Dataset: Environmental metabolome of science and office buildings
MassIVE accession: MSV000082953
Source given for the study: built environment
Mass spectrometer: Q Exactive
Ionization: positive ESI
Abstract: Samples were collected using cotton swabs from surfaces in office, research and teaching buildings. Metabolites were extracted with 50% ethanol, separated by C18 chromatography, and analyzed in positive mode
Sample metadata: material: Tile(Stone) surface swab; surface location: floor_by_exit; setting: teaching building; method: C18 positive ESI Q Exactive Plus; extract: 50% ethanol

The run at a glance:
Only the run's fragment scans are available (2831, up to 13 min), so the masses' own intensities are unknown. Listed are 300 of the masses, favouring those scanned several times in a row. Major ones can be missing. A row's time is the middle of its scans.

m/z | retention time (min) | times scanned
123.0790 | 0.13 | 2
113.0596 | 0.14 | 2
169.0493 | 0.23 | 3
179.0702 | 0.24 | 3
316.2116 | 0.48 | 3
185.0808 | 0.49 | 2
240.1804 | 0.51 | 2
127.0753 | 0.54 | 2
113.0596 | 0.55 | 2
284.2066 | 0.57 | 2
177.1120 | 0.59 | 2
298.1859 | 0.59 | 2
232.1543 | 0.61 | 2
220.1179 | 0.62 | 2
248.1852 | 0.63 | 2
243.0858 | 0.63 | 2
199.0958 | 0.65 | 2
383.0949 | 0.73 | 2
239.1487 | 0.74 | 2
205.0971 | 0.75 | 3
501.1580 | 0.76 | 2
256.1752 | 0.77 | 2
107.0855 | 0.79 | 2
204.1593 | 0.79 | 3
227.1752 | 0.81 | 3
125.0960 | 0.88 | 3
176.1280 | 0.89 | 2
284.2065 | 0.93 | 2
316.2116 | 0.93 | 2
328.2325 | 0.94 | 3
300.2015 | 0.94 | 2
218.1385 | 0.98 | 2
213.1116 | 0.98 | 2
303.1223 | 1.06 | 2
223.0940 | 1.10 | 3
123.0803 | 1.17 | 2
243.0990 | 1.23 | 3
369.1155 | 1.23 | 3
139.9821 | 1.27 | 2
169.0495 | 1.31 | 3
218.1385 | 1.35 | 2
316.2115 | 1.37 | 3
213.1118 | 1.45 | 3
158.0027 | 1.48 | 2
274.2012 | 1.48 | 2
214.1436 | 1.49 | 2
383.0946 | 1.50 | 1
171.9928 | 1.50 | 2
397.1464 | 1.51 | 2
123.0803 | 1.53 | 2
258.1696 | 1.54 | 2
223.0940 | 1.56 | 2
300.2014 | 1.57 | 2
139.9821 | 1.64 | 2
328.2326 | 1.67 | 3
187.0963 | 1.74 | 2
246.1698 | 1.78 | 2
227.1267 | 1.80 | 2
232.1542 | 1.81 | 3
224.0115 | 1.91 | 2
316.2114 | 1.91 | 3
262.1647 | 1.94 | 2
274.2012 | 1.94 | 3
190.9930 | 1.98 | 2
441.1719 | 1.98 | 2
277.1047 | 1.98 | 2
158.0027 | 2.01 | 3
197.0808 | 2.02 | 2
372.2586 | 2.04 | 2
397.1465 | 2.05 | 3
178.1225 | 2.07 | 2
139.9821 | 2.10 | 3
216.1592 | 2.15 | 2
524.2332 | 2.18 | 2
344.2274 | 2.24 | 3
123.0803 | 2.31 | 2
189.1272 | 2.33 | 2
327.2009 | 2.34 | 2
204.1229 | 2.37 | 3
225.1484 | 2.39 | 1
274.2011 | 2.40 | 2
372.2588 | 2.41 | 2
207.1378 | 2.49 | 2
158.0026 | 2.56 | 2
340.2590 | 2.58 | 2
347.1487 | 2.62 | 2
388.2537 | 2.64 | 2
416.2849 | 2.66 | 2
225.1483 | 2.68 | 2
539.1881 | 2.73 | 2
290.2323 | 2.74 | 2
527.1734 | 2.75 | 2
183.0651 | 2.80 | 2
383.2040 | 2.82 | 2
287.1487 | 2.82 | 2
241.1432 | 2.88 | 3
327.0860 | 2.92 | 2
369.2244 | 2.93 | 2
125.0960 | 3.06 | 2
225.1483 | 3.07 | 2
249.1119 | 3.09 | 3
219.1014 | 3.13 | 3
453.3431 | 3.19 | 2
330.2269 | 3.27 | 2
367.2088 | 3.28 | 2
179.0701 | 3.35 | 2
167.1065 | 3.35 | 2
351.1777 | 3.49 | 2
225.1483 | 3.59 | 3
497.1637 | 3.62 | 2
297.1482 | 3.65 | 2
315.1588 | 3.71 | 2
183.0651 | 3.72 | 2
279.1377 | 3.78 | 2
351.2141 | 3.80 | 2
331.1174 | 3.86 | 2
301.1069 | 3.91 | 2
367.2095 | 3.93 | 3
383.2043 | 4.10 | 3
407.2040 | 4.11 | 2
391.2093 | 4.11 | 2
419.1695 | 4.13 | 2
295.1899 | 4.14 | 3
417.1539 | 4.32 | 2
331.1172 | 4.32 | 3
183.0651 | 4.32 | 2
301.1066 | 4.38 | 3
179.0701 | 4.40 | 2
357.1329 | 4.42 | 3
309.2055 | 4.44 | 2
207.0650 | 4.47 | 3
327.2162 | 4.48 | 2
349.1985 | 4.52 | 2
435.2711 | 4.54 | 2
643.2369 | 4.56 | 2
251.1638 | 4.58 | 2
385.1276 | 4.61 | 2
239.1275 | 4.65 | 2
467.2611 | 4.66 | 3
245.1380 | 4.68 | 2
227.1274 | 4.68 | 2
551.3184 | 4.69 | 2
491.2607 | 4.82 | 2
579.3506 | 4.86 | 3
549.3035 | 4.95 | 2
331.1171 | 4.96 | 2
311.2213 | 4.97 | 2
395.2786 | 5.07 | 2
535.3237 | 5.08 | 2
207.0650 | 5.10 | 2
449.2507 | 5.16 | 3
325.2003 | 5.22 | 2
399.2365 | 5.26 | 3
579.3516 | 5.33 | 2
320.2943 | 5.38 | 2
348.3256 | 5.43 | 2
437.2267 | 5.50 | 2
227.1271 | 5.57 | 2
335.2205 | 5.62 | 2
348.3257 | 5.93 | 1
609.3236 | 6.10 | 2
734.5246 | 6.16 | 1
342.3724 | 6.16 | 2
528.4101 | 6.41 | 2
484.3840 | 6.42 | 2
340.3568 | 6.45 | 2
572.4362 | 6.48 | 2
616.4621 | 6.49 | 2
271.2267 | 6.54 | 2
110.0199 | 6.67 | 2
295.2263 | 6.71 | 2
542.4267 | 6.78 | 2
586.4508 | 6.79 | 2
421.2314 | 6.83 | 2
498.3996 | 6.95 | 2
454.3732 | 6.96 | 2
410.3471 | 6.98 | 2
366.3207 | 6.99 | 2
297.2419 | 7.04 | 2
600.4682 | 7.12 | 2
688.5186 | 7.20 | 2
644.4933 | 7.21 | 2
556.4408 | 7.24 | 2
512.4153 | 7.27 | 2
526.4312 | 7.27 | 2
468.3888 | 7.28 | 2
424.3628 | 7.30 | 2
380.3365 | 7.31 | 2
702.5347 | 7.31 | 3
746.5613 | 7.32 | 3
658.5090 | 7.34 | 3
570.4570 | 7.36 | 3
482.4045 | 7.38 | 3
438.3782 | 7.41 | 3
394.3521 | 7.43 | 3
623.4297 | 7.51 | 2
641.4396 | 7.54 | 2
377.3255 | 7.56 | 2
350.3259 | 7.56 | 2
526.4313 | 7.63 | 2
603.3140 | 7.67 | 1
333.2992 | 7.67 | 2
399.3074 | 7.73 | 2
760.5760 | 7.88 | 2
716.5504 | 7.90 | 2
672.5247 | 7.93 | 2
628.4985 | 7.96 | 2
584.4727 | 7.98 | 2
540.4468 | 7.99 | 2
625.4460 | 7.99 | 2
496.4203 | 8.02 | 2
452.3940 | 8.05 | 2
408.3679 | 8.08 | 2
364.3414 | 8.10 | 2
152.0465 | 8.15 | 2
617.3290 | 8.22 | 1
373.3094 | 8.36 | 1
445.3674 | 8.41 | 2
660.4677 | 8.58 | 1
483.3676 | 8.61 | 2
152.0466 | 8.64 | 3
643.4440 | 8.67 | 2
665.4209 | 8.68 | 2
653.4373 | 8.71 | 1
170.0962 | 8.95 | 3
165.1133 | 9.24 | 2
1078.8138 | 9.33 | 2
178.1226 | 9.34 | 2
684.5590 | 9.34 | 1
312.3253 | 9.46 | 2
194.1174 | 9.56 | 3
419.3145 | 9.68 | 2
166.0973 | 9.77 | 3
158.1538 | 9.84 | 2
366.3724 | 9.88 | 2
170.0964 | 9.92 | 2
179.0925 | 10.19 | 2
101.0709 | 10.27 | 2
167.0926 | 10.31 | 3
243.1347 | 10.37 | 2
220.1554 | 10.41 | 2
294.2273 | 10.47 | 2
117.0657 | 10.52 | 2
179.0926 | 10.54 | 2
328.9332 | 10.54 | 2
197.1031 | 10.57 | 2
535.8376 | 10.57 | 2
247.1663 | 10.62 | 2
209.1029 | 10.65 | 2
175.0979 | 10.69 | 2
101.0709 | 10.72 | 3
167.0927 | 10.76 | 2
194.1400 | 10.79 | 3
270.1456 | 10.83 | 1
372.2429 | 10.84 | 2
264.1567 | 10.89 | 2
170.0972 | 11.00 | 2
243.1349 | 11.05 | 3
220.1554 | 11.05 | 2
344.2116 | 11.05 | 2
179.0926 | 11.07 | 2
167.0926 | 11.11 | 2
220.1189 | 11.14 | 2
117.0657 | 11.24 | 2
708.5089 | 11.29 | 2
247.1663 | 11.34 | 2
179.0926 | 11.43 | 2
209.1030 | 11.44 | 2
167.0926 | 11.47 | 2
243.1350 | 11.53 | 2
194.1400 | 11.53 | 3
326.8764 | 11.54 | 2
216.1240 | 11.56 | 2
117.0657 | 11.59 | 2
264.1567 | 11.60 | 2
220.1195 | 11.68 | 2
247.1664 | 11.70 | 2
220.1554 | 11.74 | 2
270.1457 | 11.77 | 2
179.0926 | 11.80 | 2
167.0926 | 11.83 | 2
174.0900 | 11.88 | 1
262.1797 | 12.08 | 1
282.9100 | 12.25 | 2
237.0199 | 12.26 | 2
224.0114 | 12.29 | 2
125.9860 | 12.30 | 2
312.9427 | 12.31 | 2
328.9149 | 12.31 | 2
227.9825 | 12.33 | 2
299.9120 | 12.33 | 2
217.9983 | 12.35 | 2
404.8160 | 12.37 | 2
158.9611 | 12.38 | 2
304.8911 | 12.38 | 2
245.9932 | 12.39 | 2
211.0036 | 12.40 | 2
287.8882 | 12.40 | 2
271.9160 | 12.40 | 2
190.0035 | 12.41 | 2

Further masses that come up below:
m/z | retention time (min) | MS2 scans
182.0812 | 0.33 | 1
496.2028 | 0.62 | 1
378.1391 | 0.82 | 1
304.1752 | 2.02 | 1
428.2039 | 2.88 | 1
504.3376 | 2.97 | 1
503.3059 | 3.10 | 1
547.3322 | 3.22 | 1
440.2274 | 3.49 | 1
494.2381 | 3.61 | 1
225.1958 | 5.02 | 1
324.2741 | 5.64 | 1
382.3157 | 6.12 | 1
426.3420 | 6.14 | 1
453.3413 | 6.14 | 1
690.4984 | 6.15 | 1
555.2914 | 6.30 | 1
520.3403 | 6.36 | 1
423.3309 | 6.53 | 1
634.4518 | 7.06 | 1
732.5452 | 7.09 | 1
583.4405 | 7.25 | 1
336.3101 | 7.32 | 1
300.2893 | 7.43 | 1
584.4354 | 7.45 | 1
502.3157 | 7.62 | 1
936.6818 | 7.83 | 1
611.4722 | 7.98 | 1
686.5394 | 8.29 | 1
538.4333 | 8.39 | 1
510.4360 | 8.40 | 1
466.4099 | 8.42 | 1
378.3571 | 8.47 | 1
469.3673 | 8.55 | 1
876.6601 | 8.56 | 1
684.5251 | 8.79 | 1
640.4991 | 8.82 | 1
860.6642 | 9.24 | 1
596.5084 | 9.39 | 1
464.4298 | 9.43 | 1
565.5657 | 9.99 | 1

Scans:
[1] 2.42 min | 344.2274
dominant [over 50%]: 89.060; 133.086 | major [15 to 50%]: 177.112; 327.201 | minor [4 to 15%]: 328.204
C14H30O8, seen as [M+NH4]+; assigned to heptaethylene glycol, OCCOCCOCCOCCOCCOCCOCCO.
Ranked candidates for C14H30O8 [M+NH4]+: heptaethylene glycol, OCCOCCOCCOCCOCCOCCOCCO (0.96) | something else (0.04)
Peaks: 89.060 C4H9O2+ | 133.086 C6H13O3+ | 177.112 C8H17O4+ | 327.201 C14H31O8+ (NH3 lost)

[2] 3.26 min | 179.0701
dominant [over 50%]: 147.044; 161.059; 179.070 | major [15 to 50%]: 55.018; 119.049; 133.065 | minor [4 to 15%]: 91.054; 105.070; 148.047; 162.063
[M+H]+, C10H10O3, COc1cc(C=CC=O)ccc1O, Coniferyl aldehyde [level 2]. (Benzenoids / Phenols).
Peaks: 55.018 C3H3O+ | 91.054 C7H7+ benzyl/tropylium | 105.070 C8H9+ (C2H2O3 lost) | 119.049 C8H7O+ (C2H4O2 lost) | 133.065 C9H9O+ (CH2O2 lost) | 147.044 C9H7O2+ coumaroyl acylium | 161.059 C10H9O2+ (H2O lost) | 179.070 C10H11O3+ (precursor)

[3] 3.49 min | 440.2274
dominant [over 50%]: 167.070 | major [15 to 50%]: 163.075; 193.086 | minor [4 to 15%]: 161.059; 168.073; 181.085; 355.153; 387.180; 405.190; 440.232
[M+NH4]+ of C22H30O8; best candidate, uncertain: 5,5'-Dimethoxysecoisolariciresinol, COc1cc(CC(CO)C(CO)Cc2cc(OC)c(O)c(OC)c2)cc(OC)c1O. Likely class: Dibenzylbutane lignans.
Ranked candidates for C22H30O8 [M+NH4]+: 5,5'-Dimethoxysecoisolariciresinol, COc1cc(CC(CO)C(CO)Cc2cc(OC)c(O)c(OC)c2)cc(OC)c1O (0.54) | something else (0.46)
Peaks: 161.059 C10H9O2+ | 163.075 C10H11O2+ | 167.070 C9H11O3+ | 181.085 C10H13O3+ | 193.086 C11H13O3+ | 355.153 C21H23O5+ | 387.180 C22H27O6+ (2 H2O + NH3 lost) | 405.190 C22H29O7+ (H2O + NH3 lost) | 440.232 C22H34NO8+ (precursor)

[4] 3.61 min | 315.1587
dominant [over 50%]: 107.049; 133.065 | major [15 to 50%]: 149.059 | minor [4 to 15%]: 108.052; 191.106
Level 3: C19H22O4 | [M+H]+ | Platyphyllonol or isomer | O=C(CCc1ccc(O)cc1)CC(O)CCc1ccc(O)cc1. (Phenylpropanoids and polyketides > Diarylheptanoids).
Peaks: 107.049 C7H7O+ | 133.065 C9H9O+

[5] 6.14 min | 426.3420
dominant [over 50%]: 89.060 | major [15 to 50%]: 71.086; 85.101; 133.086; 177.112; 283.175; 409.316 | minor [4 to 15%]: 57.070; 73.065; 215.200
[M+NH4]+ of C21H44O7; best candidate, uncertain: CCCCCCCCCOCCOCCOCCOCCOCCOCCO. Likely class: Organooxygen compounds.
Ranked candidates for C21H44O7 [M+NH4]+: CCCCCCCCCOCCOCCOCCOCCOCCOCCO (0.64) | something else (0.36)
Peaks: 57.070 C4H9+ | 71.086 C5H11+ | 73.065 C4H9O+ | 85.101 C6H13+ | 89.060 C4H9O2+ | 133.086 C6H13O3+ | 177.112 C8H17O4+ | 215.200 C13H27O2+ | 283.175 C12H27O7+ | 409.316 C21H45O7+ (NH3 lost)

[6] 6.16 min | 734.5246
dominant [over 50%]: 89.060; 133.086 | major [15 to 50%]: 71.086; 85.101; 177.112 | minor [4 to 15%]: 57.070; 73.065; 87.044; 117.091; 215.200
Tentatively CCCCCCCCCOCCOCCOCCOCCOCCOCCOCCOCCOCCOCCOCCOCCOCCO or a related isomer (C35H72O14, [M+NH4]+). Likely class: Organooxygen compounds.
Ranked candidates for C35H72O14 [M+NH4]+: CCCCCCCCCOCCOCCOCCOCCOCCOCCOCCOCCOCCOCCOCCOCCOCCO (0.40) | something else (0.60)
Peaks: 57.070 C4H9+ | 71.086 C5H11+ | 73.065 C4H9O+ | 85.101 C6H13+ | 87.044 C4H7O2+ | 89.060 C4H9O2+ | 117.091 C6H13O2+ | 133.086 C6H13O3+ | 177.112 C8H17O4+ | 215.200 C13H27O2+

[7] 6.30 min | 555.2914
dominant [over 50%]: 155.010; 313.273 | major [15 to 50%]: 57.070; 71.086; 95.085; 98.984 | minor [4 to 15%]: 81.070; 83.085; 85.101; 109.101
Likely the lipid LPI 16:0 (C25H49O12P, [M+H-H2O]+).
Peaks: 57.070 C4H9+ | 71.086 C5H11+ | 81.070 C6H9+ | 83.085 C6H11+ | 85.101 C6H13+ | 95.085 C7H11+ | 98.984 H4O4P+ | 109.101 C8H13+ | 155.010 C3H8O5P+ | 313.273 C19H37O3+

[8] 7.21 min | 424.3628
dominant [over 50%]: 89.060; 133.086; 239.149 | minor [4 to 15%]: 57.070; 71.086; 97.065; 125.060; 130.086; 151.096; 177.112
Likely Laureth-5, CCCCCCCCCCCCOCCOCCOCCOCCOCCO or a close isomer (C22H46O6, [M+NH4]+). Likely class: Organooxygen compounds.
Peaks: 57.070 C4H9+ | 71.086 C5H11+ | 97.065 C6H9O+ | 125.060 C7H9O2+ | 151.096 C6H15O4+ | 239.149 C10H23O6+

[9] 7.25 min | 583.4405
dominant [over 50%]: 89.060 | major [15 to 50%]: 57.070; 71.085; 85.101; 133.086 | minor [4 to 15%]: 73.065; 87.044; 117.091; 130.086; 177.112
Likely Polidocanol, CCCCCCCCCCCCOCCOCCOCCOCCOCCOCCOCCOCCOCCO or a close isomer (C30H62O10, [M+H]+). Likely class: Organooxygen compounds.
Peaks: 57.070 C4H9+ | 71.085 C5H11+ | 73.065 C4H9O+ | 85.101 C6H13+ | 87.044 C4H7O2+ | 89.060 C4H9O2+ | 117.091 C6H13O2+ | 133.086 C6H13O3+ | 177.112 C8H17O4+

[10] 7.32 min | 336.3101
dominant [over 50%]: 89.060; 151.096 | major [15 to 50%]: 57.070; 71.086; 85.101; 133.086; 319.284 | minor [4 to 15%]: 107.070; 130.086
Likely Triethylene Glycol Monododecyl Ether, CCCCCCCCCCCCOCCOCCOCCO or a close isomer (C18H38O4, [M+NH4]+).
Peaks: 57.070 C4H9+ | 71.086 C5H11+ | 85.101 C6H13+ | 107.070 C4H11O3+ | 151.096 C6H15O4+ | 319.284 C18H39O4+ (NH3 lost)

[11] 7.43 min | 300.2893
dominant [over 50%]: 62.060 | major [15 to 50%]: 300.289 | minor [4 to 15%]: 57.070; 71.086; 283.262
[M+H]+ of Palmitoylethanolamide (C18H37NO2); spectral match. CCCCCCCCCCCCCCCC(=O)NCCO In shorthand, NAE 16:0. Chain, branch and double-bond positions are not determined. Compound class: Organic acids and derivatives > Carboximidic acids and derivatives.
Peaks: 57.070 C4H9+ | 62.060 C2H8NO+ | 71.086 C5H11+ | 283.262 C18H35O2+ (NH3 lost) | 300.289 C18H38NO2+ (precursor)

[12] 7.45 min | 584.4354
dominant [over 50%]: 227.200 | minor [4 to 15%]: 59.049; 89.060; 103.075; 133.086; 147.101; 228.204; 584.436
Likely CCCCCCCCCCCC(=O)OCCOCCOCCOCCOCCOCCOCCOCCOC or a close isomer (C29H58O10, [M+NH4]+). Likely class: Fatty Acyls.
Peaks: 59.049 C3H7O+ | 89.060 C4H9O2+ | 103.075 C5H11O2+ | 133.086 C6H13O3+ | 147.101 C7H15O3+ | 227.200 C14H27O2+ | 584.436 C29H62NO10+ (precursor)

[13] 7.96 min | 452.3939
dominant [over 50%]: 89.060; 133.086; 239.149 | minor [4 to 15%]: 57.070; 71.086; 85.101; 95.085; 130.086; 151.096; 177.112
Likely CCCCCCCCCCCCCCOCCOCCOCCOCCOCCO or a close isomer (C24H50O6, [M+NH4]+). Likely class: Organooxygen compounds.
Peaks: 57.070 C4H9+ | 71.086 C5H11+ | 85.101 C6H13+ | 95.085 C7H11+ | 151.096 C6H15O4+ | 239.149 C10H23O6+

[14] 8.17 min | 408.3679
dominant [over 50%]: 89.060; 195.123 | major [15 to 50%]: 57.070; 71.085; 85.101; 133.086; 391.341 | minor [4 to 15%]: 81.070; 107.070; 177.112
Tentatively 2-[2-[2-(2-tetradecoxyethoxy)ethoxy]ethoxy]ethanol, CCCCCCCCCCCCCCOCCOCCOCCOCCO or a related isomer (C22H46O5, [M+NH4]+). Likely class: Organooxygen compounds.
Peaks: 57.070 C4H9+ | 71.085 C5H11+ | 81.070 C6H9+ | 85.101 C6H13+ | 107.070 C4H11O3+ | 195.123 C8H19O5+ | 391.341 C22H47O5+ (NH3 lost)

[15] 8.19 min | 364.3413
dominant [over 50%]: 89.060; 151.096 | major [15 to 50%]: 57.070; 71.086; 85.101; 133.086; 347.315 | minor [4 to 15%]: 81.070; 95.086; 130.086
Tentatively 2-[2-(2-tetradecoxyethoxy)ethoxy]ethanol, CCCCCCCCCCCCCCOCCOCCOCCO or a related isomer (C20H42O4, [M+NH4]+). Likely class: Organooxygen compounds.
Peaks: 57.070 C4H9+ | 71.086 C5H11+ | 81.070 C6H9+ | 85.101 C6H13+ | 95.086 C7H11+ | 151.096 C6H15O4+ | 347.315 C20H43O4+ (NH3 lost)

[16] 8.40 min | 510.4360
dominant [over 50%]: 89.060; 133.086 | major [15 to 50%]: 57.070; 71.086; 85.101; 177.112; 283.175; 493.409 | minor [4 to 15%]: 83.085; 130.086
Tentatively CCCCCCCCCCCCCCCOCCOCCOCCOCCOCCOCCO or a related isomer (C27H56O7, [M+NH4]+). Likely class: Organooxygen compounds.
Peaks: 57.070 C4H9+ | 71.086 C5H11+ | 83.085 C6H11+ | 85.101 C6H13+ | 283.175 C12H27O7+ | 493.409 C27H57O7+ (NH3 lost)

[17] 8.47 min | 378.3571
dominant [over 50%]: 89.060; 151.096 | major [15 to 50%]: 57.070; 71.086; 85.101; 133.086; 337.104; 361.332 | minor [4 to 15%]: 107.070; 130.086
Tentatively 2-[2-(2-pentadecoxyethoxy)ethoxy]ethanol, CCCCCCCCCCCCCCCOCCOCCOCCO or a related isomer (C21H44O4, [M+NH4]+).
Peaks: 57.070 C4H9+ | 71.086 C5H11+ | 85.101 C6H13+ | 107.070 C4H11O3+ | 151.096 C6H15O4+

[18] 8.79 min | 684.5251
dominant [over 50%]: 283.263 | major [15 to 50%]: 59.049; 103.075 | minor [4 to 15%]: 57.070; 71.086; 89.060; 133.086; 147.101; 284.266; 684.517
Tentatively CCCCCCCCCCCCCCCC(=O)OCCOCCOCCOCCOCCOCCOCCOCCOCCOC or a related isomer (C35H70O11, [M+NH4]+).
Peaks: 57.070 C4H9+ | 59.049 C3H7O+ | 71.086 C5H11+ | 89.060 C4H9O2+ | 103.075 C5H11O2+ | 133.086 C6H13O3+ | 147.101 C7H15O3+ | 283.263 C18H35O2+ | 684.517 C35H74NO11+ (precursor)

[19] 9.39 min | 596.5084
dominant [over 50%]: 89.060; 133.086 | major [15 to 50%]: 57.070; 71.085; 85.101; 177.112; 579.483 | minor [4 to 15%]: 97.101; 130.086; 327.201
Tentatively CCCCCCCCCCCCCCCCCCOCCOCCOCCOCCOCCOCCOCCO or a related isomer (C32H66O8, [M+NH4]+). Likely class: Organooxygen compounds.
Peaks: 57.070 C4H9+ | 71.085 C5H11+ | 85.101 C6H13+ | 97.101 C7H13+ | 327.201 C14H31O8+ | 579.483 C32H67O8+ (NH3 lost)

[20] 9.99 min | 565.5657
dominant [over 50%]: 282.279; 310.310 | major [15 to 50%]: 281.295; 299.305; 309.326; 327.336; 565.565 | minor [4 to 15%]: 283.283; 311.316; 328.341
Likely N-[2-(hexadecanoylamino)ethyl]octadecanamide, CCCCCCCCCCCCCCCCCC(=O)NCCNC(=O)CCCCCCCCCCCCCCC or a close isomer (C36H72N2O2, [M+H]+). Likely class: Fatty Acyls.
Peaks: 281.295 C18H37N2+ | 282.279 C18H36NO+ | 299.305 C18H39N2O+ | 309.326 C20H41N2+ | 310.310 C20H40NO+ | 327.336 C20H43N2O+ | 565.565 C36H73N2O2+ (precursor)

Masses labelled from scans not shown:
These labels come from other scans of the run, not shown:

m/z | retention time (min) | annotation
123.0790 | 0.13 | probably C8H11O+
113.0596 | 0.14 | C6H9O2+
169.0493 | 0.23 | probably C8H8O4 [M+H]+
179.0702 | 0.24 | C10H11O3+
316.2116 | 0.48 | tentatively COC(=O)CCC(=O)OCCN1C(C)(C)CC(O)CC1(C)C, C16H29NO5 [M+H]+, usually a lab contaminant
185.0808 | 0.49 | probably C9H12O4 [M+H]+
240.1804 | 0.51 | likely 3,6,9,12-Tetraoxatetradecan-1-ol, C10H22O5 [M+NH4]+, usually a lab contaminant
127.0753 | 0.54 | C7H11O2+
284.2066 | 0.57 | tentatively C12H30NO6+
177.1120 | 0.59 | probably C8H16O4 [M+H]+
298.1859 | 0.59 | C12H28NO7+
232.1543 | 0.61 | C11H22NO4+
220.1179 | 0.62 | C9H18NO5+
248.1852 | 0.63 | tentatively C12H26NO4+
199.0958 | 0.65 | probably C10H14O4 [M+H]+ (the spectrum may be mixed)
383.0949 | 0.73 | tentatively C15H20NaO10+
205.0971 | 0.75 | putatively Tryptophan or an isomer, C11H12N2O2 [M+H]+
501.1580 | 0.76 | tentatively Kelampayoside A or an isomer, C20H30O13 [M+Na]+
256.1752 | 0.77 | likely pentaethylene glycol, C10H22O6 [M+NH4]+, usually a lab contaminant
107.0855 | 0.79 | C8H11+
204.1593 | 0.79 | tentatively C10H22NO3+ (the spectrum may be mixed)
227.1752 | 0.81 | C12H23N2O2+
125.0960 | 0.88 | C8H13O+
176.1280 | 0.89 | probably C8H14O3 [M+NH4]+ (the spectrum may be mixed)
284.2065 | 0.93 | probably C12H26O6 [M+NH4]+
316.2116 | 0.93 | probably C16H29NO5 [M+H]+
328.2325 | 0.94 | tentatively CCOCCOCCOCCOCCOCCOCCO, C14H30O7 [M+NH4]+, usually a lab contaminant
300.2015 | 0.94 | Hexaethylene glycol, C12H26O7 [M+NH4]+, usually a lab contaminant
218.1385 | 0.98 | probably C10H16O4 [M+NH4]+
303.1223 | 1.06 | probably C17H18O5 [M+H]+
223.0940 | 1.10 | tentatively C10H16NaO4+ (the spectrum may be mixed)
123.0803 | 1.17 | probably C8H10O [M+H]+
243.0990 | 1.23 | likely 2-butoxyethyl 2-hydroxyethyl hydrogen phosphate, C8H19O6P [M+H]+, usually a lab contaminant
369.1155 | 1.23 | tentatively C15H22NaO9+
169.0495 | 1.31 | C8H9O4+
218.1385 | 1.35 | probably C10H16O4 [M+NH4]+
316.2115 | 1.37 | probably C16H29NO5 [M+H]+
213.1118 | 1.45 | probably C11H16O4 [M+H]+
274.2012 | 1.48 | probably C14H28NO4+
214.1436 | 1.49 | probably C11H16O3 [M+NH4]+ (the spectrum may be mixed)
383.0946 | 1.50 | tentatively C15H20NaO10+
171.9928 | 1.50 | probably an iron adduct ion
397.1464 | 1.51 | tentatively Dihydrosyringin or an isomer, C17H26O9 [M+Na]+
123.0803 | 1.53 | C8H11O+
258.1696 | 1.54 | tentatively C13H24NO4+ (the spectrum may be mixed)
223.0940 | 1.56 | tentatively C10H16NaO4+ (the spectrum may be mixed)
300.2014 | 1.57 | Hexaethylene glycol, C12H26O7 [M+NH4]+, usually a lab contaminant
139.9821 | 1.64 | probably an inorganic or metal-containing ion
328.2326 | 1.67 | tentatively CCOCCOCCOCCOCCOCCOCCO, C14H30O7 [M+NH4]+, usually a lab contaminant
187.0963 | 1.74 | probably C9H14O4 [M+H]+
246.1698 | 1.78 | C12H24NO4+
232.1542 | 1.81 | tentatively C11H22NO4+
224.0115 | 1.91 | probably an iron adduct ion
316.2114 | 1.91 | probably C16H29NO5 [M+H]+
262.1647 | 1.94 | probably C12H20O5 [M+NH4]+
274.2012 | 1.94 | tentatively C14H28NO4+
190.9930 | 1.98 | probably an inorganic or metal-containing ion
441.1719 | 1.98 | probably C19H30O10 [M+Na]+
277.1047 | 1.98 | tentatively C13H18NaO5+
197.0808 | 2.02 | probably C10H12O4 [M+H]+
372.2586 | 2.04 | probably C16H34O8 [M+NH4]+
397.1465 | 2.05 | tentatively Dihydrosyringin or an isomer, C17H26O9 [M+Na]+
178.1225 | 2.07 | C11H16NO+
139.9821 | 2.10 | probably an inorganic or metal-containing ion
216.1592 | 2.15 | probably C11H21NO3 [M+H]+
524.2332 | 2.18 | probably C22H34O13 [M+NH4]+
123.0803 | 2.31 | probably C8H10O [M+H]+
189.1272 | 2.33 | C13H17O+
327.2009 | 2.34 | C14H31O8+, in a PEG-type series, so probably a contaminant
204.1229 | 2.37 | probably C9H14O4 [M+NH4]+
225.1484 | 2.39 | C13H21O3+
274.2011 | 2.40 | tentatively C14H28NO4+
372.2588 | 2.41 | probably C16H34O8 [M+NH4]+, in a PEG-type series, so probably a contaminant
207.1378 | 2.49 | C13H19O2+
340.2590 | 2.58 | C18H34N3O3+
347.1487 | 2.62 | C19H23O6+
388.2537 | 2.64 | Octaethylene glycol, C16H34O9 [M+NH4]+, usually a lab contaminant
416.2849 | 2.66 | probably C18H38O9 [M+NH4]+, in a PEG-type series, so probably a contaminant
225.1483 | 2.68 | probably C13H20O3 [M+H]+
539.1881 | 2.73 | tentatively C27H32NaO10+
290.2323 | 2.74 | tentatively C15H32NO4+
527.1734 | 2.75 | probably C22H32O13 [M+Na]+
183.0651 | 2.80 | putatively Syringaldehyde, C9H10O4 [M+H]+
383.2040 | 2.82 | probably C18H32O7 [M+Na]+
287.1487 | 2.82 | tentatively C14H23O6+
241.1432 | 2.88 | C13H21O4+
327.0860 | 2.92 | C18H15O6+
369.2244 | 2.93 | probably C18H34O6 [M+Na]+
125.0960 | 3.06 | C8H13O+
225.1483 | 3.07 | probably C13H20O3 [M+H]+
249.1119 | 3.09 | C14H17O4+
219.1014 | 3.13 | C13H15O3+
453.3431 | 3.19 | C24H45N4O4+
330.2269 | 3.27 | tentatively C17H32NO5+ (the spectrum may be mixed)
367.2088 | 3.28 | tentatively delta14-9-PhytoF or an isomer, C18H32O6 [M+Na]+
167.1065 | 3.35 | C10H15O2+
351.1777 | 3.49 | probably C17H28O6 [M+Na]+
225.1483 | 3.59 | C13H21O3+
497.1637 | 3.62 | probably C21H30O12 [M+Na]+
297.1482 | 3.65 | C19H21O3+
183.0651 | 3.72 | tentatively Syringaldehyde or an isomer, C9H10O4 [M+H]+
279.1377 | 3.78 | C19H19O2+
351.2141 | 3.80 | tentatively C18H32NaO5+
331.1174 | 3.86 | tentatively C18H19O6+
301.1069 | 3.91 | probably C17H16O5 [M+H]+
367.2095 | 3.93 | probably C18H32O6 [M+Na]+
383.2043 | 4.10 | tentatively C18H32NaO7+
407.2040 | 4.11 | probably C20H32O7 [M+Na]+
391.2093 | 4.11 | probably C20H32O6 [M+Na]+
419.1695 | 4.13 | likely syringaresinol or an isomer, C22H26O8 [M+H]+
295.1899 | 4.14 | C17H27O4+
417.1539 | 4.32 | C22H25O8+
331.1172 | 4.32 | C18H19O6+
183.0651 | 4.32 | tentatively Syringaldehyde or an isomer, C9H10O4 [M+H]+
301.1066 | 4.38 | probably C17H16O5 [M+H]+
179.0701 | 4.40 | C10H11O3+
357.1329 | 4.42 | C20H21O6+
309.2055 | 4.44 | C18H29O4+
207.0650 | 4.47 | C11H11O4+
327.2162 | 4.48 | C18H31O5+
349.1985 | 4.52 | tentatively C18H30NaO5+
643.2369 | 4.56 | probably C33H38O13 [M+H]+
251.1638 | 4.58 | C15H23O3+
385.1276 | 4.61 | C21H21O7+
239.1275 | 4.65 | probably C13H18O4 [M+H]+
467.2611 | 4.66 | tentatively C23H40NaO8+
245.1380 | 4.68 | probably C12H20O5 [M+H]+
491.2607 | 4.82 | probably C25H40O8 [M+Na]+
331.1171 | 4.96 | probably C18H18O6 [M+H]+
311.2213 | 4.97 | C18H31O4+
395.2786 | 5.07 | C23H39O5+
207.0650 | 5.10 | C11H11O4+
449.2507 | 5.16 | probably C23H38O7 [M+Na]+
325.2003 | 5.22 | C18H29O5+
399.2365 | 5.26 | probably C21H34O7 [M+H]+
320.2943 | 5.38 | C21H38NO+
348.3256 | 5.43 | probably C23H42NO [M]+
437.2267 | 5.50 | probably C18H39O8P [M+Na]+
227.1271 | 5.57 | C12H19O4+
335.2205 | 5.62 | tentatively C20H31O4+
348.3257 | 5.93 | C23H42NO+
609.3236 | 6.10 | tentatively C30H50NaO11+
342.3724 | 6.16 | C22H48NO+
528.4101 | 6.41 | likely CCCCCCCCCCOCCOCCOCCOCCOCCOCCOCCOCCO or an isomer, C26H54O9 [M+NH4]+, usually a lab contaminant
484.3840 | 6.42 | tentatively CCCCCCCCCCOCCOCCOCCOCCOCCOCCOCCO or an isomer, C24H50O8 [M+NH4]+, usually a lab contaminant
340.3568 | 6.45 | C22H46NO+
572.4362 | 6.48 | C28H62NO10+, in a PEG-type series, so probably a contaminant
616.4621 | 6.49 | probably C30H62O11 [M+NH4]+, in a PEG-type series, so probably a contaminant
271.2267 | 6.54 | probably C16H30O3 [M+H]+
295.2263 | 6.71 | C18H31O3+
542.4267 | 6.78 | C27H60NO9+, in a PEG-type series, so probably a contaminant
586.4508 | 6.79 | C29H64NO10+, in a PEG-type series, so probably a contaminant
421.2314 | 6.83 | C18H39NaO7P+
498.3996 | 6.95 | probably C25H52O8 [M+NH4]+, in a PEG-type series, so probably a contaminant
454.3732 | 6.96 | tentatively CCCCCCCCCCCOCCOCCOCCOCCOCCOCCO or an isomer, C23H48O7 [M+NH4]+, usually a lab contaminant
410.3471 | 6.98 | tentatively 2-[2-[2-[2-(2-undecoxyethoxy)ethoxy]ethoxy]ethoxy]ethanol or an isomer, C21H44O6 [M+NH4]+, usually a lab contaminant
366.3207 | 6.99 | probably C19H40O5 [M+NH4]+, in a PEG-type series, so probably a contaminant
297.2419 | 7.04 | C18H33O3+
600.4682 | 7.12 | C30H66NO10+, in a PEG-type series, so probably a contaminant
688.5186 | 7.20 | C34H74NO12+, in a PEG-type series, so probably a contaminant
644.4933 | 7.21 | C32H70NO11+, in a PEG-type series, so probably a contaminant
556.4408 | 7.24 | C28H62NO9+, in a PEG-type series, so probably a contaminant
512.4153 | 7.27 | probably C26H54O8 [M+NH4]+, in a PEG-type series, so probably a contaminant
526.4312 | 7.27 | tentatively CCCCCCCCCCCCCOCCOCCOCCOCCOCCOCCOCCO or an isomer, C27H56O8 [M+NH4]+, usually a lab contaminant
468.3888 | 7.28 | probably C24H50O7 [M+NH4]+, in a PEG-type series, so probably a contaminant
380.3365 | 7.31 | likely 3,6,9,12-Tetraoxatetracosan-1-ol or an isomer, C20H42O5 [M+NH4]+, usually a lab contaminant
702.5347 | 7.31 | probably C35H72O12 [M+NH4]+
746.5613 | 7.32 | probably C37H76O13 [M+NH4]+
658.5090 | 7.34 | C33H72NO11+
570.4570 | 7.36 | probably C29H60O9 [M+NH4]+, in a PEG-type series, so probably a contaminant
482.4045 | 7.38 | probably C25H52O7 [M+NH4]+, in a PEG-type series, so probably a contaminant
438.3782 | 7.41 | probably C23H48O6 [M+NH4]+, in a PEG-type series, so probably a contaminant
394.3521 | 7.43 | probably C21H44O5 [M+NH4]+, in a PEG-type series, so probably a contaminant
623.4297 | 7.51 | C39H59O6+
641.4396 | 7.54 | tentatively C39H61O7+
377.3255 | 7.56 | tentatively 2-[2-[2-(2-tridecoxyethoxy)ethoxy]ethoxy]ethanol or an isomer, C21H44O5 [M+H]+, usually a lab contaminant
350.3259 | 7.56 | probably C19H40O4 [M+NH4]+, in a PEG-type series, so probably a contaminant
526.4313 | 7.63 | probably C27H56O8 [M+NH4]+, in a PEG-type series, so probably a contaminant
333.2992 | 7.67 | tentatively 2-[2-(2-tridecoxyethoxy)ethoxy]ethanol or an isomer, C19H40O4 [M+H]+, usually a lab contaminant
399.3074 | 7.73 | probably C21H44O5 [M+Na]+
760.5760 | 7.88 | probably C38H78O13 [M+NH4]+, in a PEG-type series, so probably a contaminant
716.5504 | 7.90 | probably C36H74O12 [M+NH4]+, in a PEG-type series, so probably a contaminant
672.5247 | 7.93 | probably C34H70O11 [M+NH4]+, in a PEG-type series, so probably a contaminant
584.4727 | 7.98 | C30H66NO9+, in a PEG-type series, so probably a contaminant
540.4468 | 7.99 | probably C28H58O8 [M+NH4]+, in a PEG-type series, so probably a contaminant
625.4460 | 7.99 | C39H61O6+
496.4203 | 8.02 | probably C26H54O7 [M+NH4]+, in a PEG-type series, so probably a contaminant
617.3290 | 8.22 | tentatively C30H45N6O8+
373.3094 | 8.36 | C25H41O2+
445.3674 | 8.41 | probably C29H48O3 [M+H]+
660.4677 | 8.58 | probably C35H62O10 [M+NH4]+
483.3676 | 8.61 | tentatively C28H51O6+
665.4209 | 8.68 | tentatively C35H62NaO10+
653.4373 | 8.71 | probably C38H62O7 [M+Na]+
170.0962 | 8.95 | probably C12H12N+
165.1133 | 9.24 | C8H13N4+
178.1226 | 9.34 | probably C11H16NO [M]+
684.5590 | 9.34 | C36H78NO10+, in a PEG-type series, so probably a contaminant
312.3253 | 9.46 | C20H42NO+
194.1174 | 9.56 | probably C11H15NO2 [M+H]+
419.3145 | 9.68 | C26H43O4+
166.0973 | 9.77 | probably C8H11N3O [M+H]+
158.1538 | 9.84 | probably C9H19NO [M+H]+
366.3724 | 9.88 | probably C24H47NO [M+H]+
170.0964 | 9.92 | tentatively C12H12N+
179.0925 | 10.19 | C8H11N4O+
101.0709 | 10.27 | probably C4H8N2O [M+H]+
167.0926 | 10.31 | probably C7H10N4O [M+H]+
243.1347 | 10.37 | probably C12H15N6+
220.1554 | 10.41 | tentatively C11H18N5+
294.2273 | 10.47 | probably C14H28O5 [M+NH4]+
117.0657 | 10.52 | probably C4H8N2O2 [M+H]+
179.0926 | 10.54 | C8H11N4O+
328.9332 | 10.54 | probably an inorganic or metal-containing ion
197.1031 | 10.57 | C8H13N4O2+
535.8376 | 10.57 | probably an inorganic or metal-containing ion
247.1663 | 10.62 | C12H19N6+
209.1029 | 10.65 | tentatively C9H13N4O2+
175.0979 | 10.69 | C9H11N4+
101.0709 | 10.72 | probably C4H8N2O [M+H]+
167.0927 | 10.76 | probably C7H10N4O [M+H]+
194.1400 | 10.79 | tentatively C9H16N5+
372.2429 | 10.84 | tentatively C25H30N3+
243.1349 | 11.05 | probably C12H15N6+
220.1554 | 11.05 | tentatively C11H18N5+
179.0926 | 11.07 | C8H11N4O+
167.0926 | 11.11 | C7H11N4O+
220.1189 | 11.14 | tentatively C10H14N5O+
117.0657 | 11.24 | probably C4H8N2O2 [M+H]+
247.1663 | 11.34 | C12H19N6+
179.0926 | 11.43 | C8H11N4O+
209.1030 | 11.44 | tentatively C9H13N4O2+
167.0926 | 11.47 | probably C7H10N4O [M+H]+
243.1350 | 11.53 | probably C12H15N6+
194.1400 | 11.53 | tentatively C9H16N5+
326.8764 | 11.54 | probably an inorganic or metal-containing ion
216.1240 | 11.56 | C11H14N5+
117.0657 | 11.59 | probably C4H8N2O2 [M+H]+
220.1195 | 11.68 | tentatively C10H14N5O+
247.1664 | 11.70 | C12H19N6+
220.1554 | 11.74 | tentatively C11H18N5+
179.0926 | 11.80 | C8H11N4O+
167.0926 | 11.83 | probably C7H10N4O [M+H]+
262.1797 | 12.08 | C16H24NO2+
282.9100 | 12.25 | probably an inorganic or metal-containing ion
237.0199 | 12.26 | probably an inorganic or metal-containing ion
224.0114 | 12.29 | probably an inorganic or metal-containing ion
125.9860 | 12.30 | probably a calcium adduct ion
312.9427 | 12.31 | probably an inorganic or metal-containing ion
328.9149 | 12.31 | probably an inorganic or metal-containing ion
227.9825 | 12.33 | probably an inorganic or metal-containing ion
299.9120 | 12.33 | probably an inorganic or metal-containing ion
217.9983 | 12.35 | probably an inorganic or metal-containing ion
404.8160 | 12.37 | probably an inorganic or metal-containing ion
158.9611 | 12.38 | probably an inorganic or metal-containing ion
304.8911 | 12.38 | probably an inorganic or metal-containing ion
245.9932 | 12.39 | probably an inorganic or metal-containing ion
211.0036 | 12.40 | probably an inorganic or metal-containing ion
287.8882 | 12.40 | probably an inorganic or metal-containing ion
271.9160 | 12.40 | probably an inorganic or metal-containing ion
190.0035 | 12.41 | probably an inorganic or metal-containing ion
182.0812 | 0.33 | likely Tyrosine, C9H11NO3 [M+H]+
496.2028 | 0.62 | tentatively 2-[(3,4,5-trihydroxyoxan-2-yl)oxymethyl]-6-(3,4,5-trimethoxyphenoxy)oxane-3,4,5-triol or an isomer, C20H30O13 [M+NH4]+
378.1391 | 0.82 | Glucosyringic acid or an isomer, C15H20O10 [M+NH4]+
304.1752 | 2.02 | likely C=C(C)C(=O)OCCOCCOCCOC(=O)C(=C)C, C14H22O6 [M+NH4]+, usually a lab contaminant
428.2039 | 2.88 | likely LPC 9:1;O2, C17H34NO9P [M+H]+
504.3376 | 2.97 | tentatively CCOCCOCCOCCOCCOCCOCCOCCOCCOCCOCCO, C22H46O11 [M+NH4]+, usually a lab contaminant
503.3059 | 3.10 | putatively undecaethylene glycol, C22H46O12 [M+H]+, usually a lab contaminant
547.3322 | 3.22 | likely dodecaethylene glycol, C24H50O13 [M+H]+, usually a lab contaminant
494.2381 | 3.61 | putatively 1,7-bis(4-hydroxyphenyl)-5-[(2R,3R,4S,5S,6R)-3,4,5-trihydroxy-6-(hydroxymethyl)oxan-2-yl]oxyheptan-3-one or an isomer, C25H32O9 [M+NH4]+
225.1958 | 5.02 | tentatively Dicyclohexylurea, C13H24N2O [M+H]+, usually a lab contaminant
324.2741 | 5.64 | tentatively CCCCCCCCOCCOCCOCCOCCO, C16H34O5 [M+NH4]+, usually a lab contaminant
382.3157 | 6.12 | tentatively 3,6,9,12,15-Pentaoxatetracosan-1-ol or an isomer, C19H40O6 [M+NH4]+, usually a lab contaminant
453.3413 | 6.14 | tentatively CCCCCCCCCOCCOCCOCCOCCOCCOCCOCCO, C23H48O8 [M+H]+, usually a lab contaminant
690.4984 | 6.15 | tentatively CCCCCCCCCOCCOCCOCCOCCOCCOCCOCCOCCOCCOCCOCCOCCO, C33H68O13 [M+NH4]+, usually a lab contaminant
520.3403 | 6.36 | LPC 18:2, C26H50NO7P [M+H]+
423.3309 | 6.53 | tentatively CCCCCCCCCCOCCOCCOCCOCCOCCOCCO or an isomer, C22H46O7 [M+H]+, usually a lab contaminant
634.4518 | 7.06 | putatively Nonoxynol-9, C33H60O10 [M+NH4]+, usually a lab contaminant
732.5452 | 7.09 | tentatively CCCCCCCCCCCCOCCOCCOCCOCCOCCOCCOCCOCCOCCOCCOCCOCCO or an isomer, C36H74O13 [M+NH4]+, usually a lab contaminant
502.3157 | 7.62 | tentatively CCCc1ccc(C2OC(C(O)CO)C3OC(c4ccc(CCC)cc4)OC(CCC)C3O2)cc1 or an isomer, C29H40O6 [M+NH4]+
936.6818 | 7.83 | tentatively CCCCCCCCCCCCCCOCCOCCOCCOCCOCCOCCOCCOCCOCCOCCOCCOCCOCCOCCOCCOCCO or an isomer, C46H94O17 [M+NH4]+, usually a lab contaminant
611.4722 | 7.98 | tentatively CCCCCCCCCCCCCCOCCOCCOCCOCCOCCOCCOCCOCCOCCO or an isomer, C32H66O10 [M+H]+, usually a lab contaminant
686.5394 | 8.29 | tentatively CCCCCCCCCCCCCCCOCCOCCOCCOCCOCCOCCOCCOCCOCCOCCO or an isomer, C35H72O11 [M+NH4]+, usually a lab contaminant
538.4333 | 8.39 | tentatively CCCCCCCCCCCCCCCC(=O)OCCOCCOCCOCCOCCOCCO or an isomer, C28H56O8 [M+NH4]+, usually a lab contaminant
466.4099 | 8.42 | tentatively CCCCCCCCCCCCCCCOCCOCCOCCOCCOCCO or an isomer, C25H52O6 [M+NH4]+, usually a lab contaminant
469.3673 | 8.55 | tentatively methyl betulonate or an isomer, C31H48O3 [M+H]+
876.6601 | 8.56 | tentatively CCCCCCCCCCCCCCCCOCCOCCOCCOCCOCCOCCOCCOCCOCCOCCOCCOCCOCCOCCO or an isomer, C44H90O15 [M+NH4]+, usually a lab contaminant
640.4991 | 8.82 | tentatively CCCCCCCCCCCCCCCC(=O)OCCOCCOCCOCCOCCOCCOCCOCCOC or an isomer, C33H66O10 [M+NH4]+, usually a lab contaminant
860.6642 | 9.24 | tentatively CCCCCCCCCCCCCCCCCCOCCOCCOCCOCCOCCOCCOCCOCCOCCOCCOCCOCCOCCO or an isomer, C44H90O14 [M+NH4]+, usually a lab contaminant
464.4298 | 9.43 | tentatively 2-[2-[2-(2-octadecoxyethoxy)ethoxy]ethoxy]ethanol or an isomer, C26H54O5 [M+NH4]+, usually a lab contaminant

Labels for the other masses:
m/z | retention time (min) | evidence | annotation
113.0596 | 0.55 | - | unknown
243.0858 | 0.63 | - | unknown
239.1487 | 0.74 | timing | probably [M+H]+ of the molecule that gives 256.1752 (likely pentaethylene glycol), usually a lab contaminant
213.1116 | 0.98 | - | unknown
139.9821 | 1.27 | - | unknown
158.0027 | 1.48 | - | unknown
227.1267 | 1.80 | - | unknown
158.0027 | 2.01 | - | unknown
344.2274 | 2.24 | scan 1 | heptaethylene glycol, C14H30O8 [M+NH4]+, usually a lab contaminant
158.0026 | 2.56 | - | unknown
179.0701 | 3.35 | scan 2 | putatively Coniferyl aldehyde, C10H10O3 [M+H]+
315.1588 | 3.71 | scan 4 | tentatively Platyphyllonol or an isomer, C19H22O4 [M+H]+
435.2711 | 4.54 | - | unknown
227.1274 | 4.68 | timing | probably [M+H-H2O]+ of the molecule that gives 245.1380 (C12H20O5)
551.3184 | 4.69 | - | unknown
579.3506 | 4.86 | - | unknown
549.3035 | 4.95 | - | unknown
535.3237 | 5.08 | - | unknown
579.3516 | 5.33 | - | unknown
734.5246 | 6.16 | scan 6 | tentatively CCCCCCCCCOCCOCCOCCOCCOCCOCCOCCOCCOCCOCCOCCOCCOCCO or an isomer, C35H72O14 [M+NH4]+, usually a lab contaminant
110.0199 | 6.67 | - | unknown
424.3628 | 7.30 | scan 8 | likely Laureth-5 or an isomer, C22H46O6 [M+NH4]+, usually a lab contaminant
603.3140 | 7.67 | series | likely a PEG-type polymer or detergent, one of a series with steps of C2H4O
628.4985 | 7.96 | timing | probably [M+NH4]+ of the molecule that gives 611.4722 (tentatively CCCCCCCCCCCCCCOCCOCCOCCOCCOCCOCCOCCOCCOCCO or an isomer), usually a lab contaminant
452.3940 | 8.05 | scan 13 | likely CCCCCCCCCCCCCCOCCOCCOCCOCCOCCO or an isomer, C24H50O6 [M+NH4]+, usually a lab contaminant
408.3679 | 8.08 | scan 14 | tentatively 2-[2-[2-(2-tetradecoxyethoxy)ethoxy]ethoxy]ethanol or an isomer, C22H46O5 [M+NH4]+, usually a lab contaminant
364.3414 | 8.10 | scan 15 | tentatively 2-[2-(2-tetradecoxyethoxy)ethoxy]ethanol or an isomer, C20H42O4 [M+NH4]+, usually a lab contaminant
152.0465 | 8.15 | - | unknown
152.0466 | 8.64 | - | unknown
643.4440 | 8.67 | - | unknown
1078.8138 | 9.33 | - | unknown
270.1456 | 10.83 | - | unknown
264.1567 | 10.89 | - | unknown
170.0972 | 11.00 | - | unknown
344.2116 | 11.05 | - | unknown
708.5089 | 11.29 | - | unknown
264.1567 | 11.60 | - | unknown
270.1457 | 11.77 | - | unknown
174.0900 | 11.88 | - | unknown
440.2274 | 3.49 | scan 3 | tentatively 5,5'-Dimethoxysecoisolariciresinol, C22H30O8 [M+NH4]+
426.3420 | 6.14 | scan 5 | tentatively CCCCCCCCCOCCOCCOCCOCCOCCOCCO, C21H44O7 [M+NH4]+, usually a lab contaminant
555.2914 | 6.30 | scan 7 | likely LPI 16:0, C25H49O12P [M+H-H2O]+
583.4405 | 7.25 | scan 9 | likely Polidocanol or an isomer, C30H62O10 [M+H]+, usually a lab contaminant
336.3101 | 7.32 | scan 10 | likely Triethylene Glycol Monododecyl Ether or an isomer, C18H38O4 [M+NH4]+, usually a lab contaminant
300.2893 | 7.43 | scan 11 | putatively Palmitoylethanolamide or an isomer, C18H37NO2 [M+H]+
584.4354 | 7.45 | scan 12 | likely CCCCCCCCCCCC(=O)OCCOCCOCCOCCOCCOCCOCCOCCOC or an isomer, C29H58O10 [M+NH4]+, usually a lab contaminant
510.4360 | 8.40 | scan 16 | tentatively CCCCCCCCCCCCCCCOCCOCCOCCOCCOCCOCCO or an isomer, C27H56O7 [M+NH4]+, usually a lab contaminant
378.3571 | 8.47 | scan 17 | tentatively 2-[2-(2-pentadecoxyethoxy)ethoxy]ethanol or an isomer, C21H44O4 [M+NH4]+, usually a lab contaminant
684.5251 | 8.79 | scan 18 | tentatively CCCCCCCCCCCCCCCC(=O)OCCOCCOCCOCCOCCOCCOCCOCCOCCOC or an isomer, C35H70O11 [M+NH4]+, usually a lab contaminant
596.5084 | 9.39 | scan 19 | tentatively CCCCCCCCCCCCCCCCCCOCCOCCOCCOCCOCCOCCOCCO or an isomer, C32H66O8 [M+NH4]+, usually a lab contaminant
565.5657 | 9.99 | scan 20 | likely N-[2-(hexadecanoylamino)ethyl]octadecanamide or an isomer, C36H72N2O2 [M+H]+, usually a lab contaminant

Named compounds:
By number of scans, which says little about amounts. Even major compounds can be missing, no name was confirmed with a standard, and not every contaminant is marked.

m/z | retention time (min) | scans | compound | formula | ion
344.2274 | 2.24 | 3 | heptaethylene glycol, usually a lab contaminant | C14H30O8 | [M+NH4]+
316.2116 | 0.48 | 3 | tentatively COC(=O)CCC(=O)OCCN1C(C)(C)CC(O)CC1(C)C, usually a lab contaminant | C16H29NO5 | [M+H]+
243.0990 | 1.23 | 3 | likely 2-butoxyethyl 2-hydroxyethyl hydrogen phosphate, usually a lab contaminant | C8H19O6P | [M+H]+
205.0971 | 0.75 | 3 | putatively Tryptophan or an isomer | C11H12N2O2 | [M+H]+
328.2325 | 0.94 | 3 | tentatively CCOCCOCCOCCOCCOCCOCCO, usually a lab contaminant | C14H30O7 | [M+NH4]+
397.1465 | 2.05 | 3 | tentatively Dihydrosyringin or an isomer | C17H26O9 | [M+Na]+
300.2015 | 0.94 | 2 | Hexaethylene glycol, usually a lab contaminant | C12H26O7 | [M+NH4]+
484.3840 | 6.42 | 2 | tentatively CCCCCCCCCCOCCOCCOCCOCCOCCOCCOCCO or an isomer, usually a lab contaminant | C24H50O8 | [M+NH4]+
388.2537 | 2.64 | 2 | Octaethylene glycol, usually a lab contaminant | C16H34O9 | [M+NH4]+
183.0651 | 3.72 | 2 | tentatively Syringaldehyde or an isomer | C9H10O4 | [M+H]+
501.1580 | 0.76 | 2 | tentatively Kelampayoside A or an isomer | C20H30O13 | [M+Na]+
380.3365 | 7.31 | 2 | likely 3,6,9,12-Tetraoxatetracosan-1-ol or an isomer, usually a lab contaminant | C20H42O5 | [M+NH4]+
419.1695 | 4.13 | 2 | likely syringaresinol or an isomer | C22H26O8 | [M+H]+
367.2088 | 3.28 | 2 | tentatively delta14-9-PhytoF or an isomer | C18H32O6 | [M+Na]+
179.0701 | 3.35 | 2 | putatively Coniferyl aldehyde | C10H10O3 | [M+H]+
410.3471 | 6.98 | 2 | tentatively 2-[2-[2-[2-(2-undecoxyethoxy)ethoxy]ethoxy]ethoxy]ethanol or an isomer, usually a lab contaminant | C21H44O6 | [M+NH4]+
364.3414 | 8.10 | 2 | tentatively 2-[2-(2-tetradecoxyethoxy)ethoxy]ethanol or an isomer, usually a lab contaminant | C20H42O4 | [M+NH4]+
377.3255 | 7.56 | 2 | tentatively 2-[2-[2-(2-tridecoxyethoxy)ethoxy]ethoxy]ethanol or an isomer, usually a lab contaminant | C21H44O5 | [M+H]+
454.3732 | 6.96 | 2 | tentatively CCCCCCCCCCCOCCOCCOCCOCCOCCOCCO or an isomer, usually a lab contaminant | C23H48O7 | [M+NH4]+
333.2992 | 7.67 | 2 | tentatively 2-[2-(2-tridecoxyethoxy)ethoxy]ethanol or an isomer, usually a lab contaminant | C19H40O4 | [M+H]+
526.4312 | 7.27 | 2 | tentatively CCCCCCCCCCCCCOCCOCCOCCOCCOCCOCCOCCO or an isomer, usually a lab contaminant | C27H56O8 | [M+NH4]+
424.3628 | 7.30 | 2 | likely Laureth-5 or an isomer, usually a lab contaminant | C22H46O6 | [M+NH4]+
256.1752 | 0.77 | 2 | likely pentaethylene glycol, usually a lab contaminant | C10H22O6 | [M+NH4]+
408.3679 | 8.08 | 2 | tentatively 2-[2-[2-(2-tetradecoxyethoxy)ethoxy]ethoxy]ethanol or an isomer, usually a lab contaminant | C22H46O5 | [M+NH4]+
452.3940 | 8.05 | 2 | likely CCCCCCCCCCCCCCOCCOCCOCCOCCOCCO or an isomer, usually a lab contaminant | C24H50O6 | [M+NH4]+
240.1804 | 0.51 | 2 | likely 3,6,9,12-Tetraoxatetradecan-1-ol, usually a lab contaminant | C10H22O5 | [M+NH4]+
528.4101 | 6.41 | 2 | likely CCCCCCCCCCOCCOCCOCCOCCOCCOCCOCCOCCO or an isomer, usually a lab contaminant | C26H54O9 | [M+NH4]+
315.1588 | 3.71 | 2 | tentatively Platyphyllonol or an isomer | C19H22O4 | [M+H]+
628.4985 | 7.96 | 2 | tentatively CCCCCCCCCCCCCCOCCOCCOCCOCCOCCOCCOCCOCCOCCO or an isomer, usually a lab contaminant | C32H66O10 | probably [M+NH4]+
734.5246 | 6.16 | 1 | tentatively CCCCCCCCCOCCOCCOCCOCCOCCOCCOCCOCCOCCOCCOCCOCCOCCO or an isomer, usually a lab contaminant | C35H72O14 | [M+NH4]+
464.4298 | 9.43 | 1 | tentatively 2-[2-[2-(2-octadecoxyethoxy)ethoxy]ethoxy]ethanol or an isomer, usually a lab contaminant | C26H54O5 | [M+NH4]+
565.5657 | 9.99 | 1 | likely N-[2-(hexadecanoylamino)ethyl]octadecanamide or an isomer, usually a lab contaminant | C36H72N2O2 | [M+H]+
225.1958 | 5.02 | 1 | tentatively Dicyclohexylurea, usually a lab contaminant | C13H24N2O | [M+H]+
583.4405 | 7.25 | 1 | likely Polidocanol or an isomer, usually a lab contaminant | C30H62O10 | [M+H]+
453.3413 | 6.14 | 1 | tentatively CCCCCCCCCOCCOCCOCCOCCOCCOCCOCCO, usually a lab contaminant | C23H48O8 | [M+H]+
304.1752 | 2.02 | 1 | likely C=C(C)C(=O)OCCOCCOCCOC(=O)C(=C)C, usually a lab contaminant | C14H22O6 | [M+NH4]+
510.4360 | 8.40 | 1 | tentatively CCCCCCCCCCCCCCCOCCOCCOCCOCCOCCOCCO or an isomer, usually a lab contaminant | C27H56O7 | [M+NH4]+
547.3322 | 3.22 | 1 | likely dodecaethylene glycol, usually a lab contaminant | C24H50O13 | [M+H]+
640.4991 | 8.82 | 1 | tentatively CCCCCCCCCCCCCCCC(=O)OCCOCCOCCOCCOCCOCCOCCOCCOC or an isomer, usually a lab contaminant | C33H66O10 | [M+NH4]+
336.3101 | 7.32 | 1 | likely Triethylene Glycol Monododecyl Ether or an isomer, usually a lab contaminant | C18H38O4 | [M+NH4]+
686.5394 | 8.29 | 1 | tentatively CCCCCCCCCCCCCCCOCCOCCOCCOCCOCCOCCOCCOCCOCCOCCO or an isomer, usually a lab contaminant | C35H72O11 | [M+NH4]+
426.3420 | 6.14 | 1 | tentatively CCCCCCCCCOCCOCCOCCOCCOCCOCCO, usually a lab contaminant | C21H44O7 | [M+NH4]+
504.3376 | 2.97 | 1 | tentatively CCOCCOCCOCCOCCOCCOCCOCCOCCOCCOCCO, usually a lab contaminant | C22H46O11 | [M+NH4]+
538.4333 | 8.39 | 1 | tentatively CCCCCCCCCCCCCCCC(=O)OCCOCCOCCOCCOCCOCCO or an isomer, usually a lab contaminant | C28H56O8 | [M+NH4]+
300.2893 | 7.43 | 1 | putatively Palmitoylethanolamide or an isomer | C18H37NO2 | [M+H]+
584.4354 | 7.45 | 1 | likely CCCCCCCCCCCC(=O)OCCOCCOCCOCCOCCOCCOCCOCCOC or an isomer, usually a lab contaminant | C29H58O10 | [M+NH4]+
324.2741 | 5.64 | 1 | tentatively CCCCCCCCOCCOCCOCCOCCO, usually a lab contaminant | C16H34O5 | [M+NH4]+
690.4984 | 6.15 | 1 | tentatively CCCCCCCCCOCCOCCOCCOCCOCCOCCOCCOCCOCCOCCOCCOCCO, usually a lab contaminant | C33H68O13 | [M+NH4]+
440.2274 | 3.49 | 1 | tentatively 5,5'-Dimethoxysecoisolariciresinol | C22H30O8 | [M+NH4]+
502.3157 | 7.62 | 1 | tentatively CCCc1ccc(C2OC(C(O)CO)C3OC(c4ccc(CCC)cc4)OC(CCC)C3O2)cc1 or an isomer | C29H40O6 | [M+NH4]+
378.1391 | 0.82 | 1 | Glucosyringic acid or an isomer | C15H20O10 | [M+NH4]+
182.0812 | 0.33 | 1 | likely Tyrosine | C9H11NO3 | [M+H]+
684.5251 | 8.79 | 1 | tentatively CCCCCCCCCCCCCCCC(=O)OCCOCCOCCOCCOCCOCCOCCOCCOCCOC or an isomer, usually a lab contaminant | C35H70O11 | [M+NH4]+
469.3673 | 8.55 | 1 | tentatively methyl betulonate or an isomer | C31H48O3 | [M+H]+
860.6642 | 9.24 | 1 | tentatively CCCCCCCCCCCCCCCCCCOCCOCCOCCOCCOCCOCCOCCOCCOCCOCCOCCOCCOCCO or an isomer, usually a lab contaminant | C44H90O14 | [M+NH4]+
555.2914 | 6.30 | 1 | likely LPI 16:0 | C25H49O12P | [M+H-H2O]+
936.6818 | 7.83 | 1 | tentatively CCCCCCCCCCCCCCOCCOCCOCCOCCOCCOCCOCCOCCOCCOCCOCCOCCOCCOCCOCCOCCO or an isomer, usually a lab contaminant | C46H94O17 | [M+NH4]+
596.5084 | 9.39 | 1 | tentatively CCCCCCCCCCCCCCCCCCOCCOCCOCCOCCOCCOCCOCCO or an isomer, usually a lab contaminant | C32H66O8 | [M+NH4]+
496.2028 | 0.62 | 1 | tentatively 2-[(3,4,5-trihydroxyoxan-2-yl)oxymethyl]-6-(3,4,5-trimethoxyphenoxy)oxane-3,4,5-triol or an isomer | C20H30O13 | [M+NH4]+
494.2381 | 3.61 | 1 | putatively 1,7-bis(4-hydroxyphenyl)-5-[(2R,3R,4S,5S,6R)-3,4,5-trihydroxy-6-(hydroxymethyl)oxan-2-yl]oxyheptan-3-one or an isomer | C25H32O9 | [M+NH4]+
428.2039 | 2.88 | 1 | likely LPC 9:1;O2 | C17H34NO9P | [M+H]+
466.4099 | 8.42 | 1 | tentatively CCCCCCCCCCCCCCCOCCOCCOCCOCCOCCO or an isomer, usually a lab contaminant | C25H52O6 | [M+NH4]+
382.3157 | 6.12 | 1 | tentatively 3,6,9,12,15-Pentaoxatetracosan-1-ol or an isomer, usually a lab contaminant | C19H40O6 | [M+NH4]+
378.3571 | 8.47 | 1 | tentatively 2-[2-(2-pentadecoxyethoxy)ethoxy]ethanol or an isomer, usually a lab contaminant | C21H44O4 | [M+NH4]+
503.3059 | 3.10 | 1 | putatively undecaethylene glycol, usually a lab contaminant | C22H46O12 | [M+H]+
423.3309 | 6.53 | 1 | tentatively CCCCCCCCCCOCCOCCOCCOCCOCCOCCO or an isomer, usually a lab contaminant | C22H46O7 | [M+H]+
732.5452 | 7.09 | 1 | tentatively CCCCCCCCCCCCOCCOCCOCCOCCOCCOCCOCCOCCOCCOCCOCCOCCO or an isomer, usually a lab contaminant | C36H74O13 | [M+NH4]+
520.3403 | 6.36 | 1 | LPC 18:2 | C26H50NO7P | [M+H]+
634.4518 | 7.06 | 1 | putatively Nonoxynol-9, usually a lab contaminant | C33H60O10 | [M+NH4]+
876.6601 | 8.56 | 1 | tentatively CCCCCCCCCCCCCCCCOCCOCCOCCOCCOCCOCCOCCOCCOCCOCCOCCOCCOCCOCCO or an isomer, usually a lab contaminant | C44H90O15 | [M+NH4]+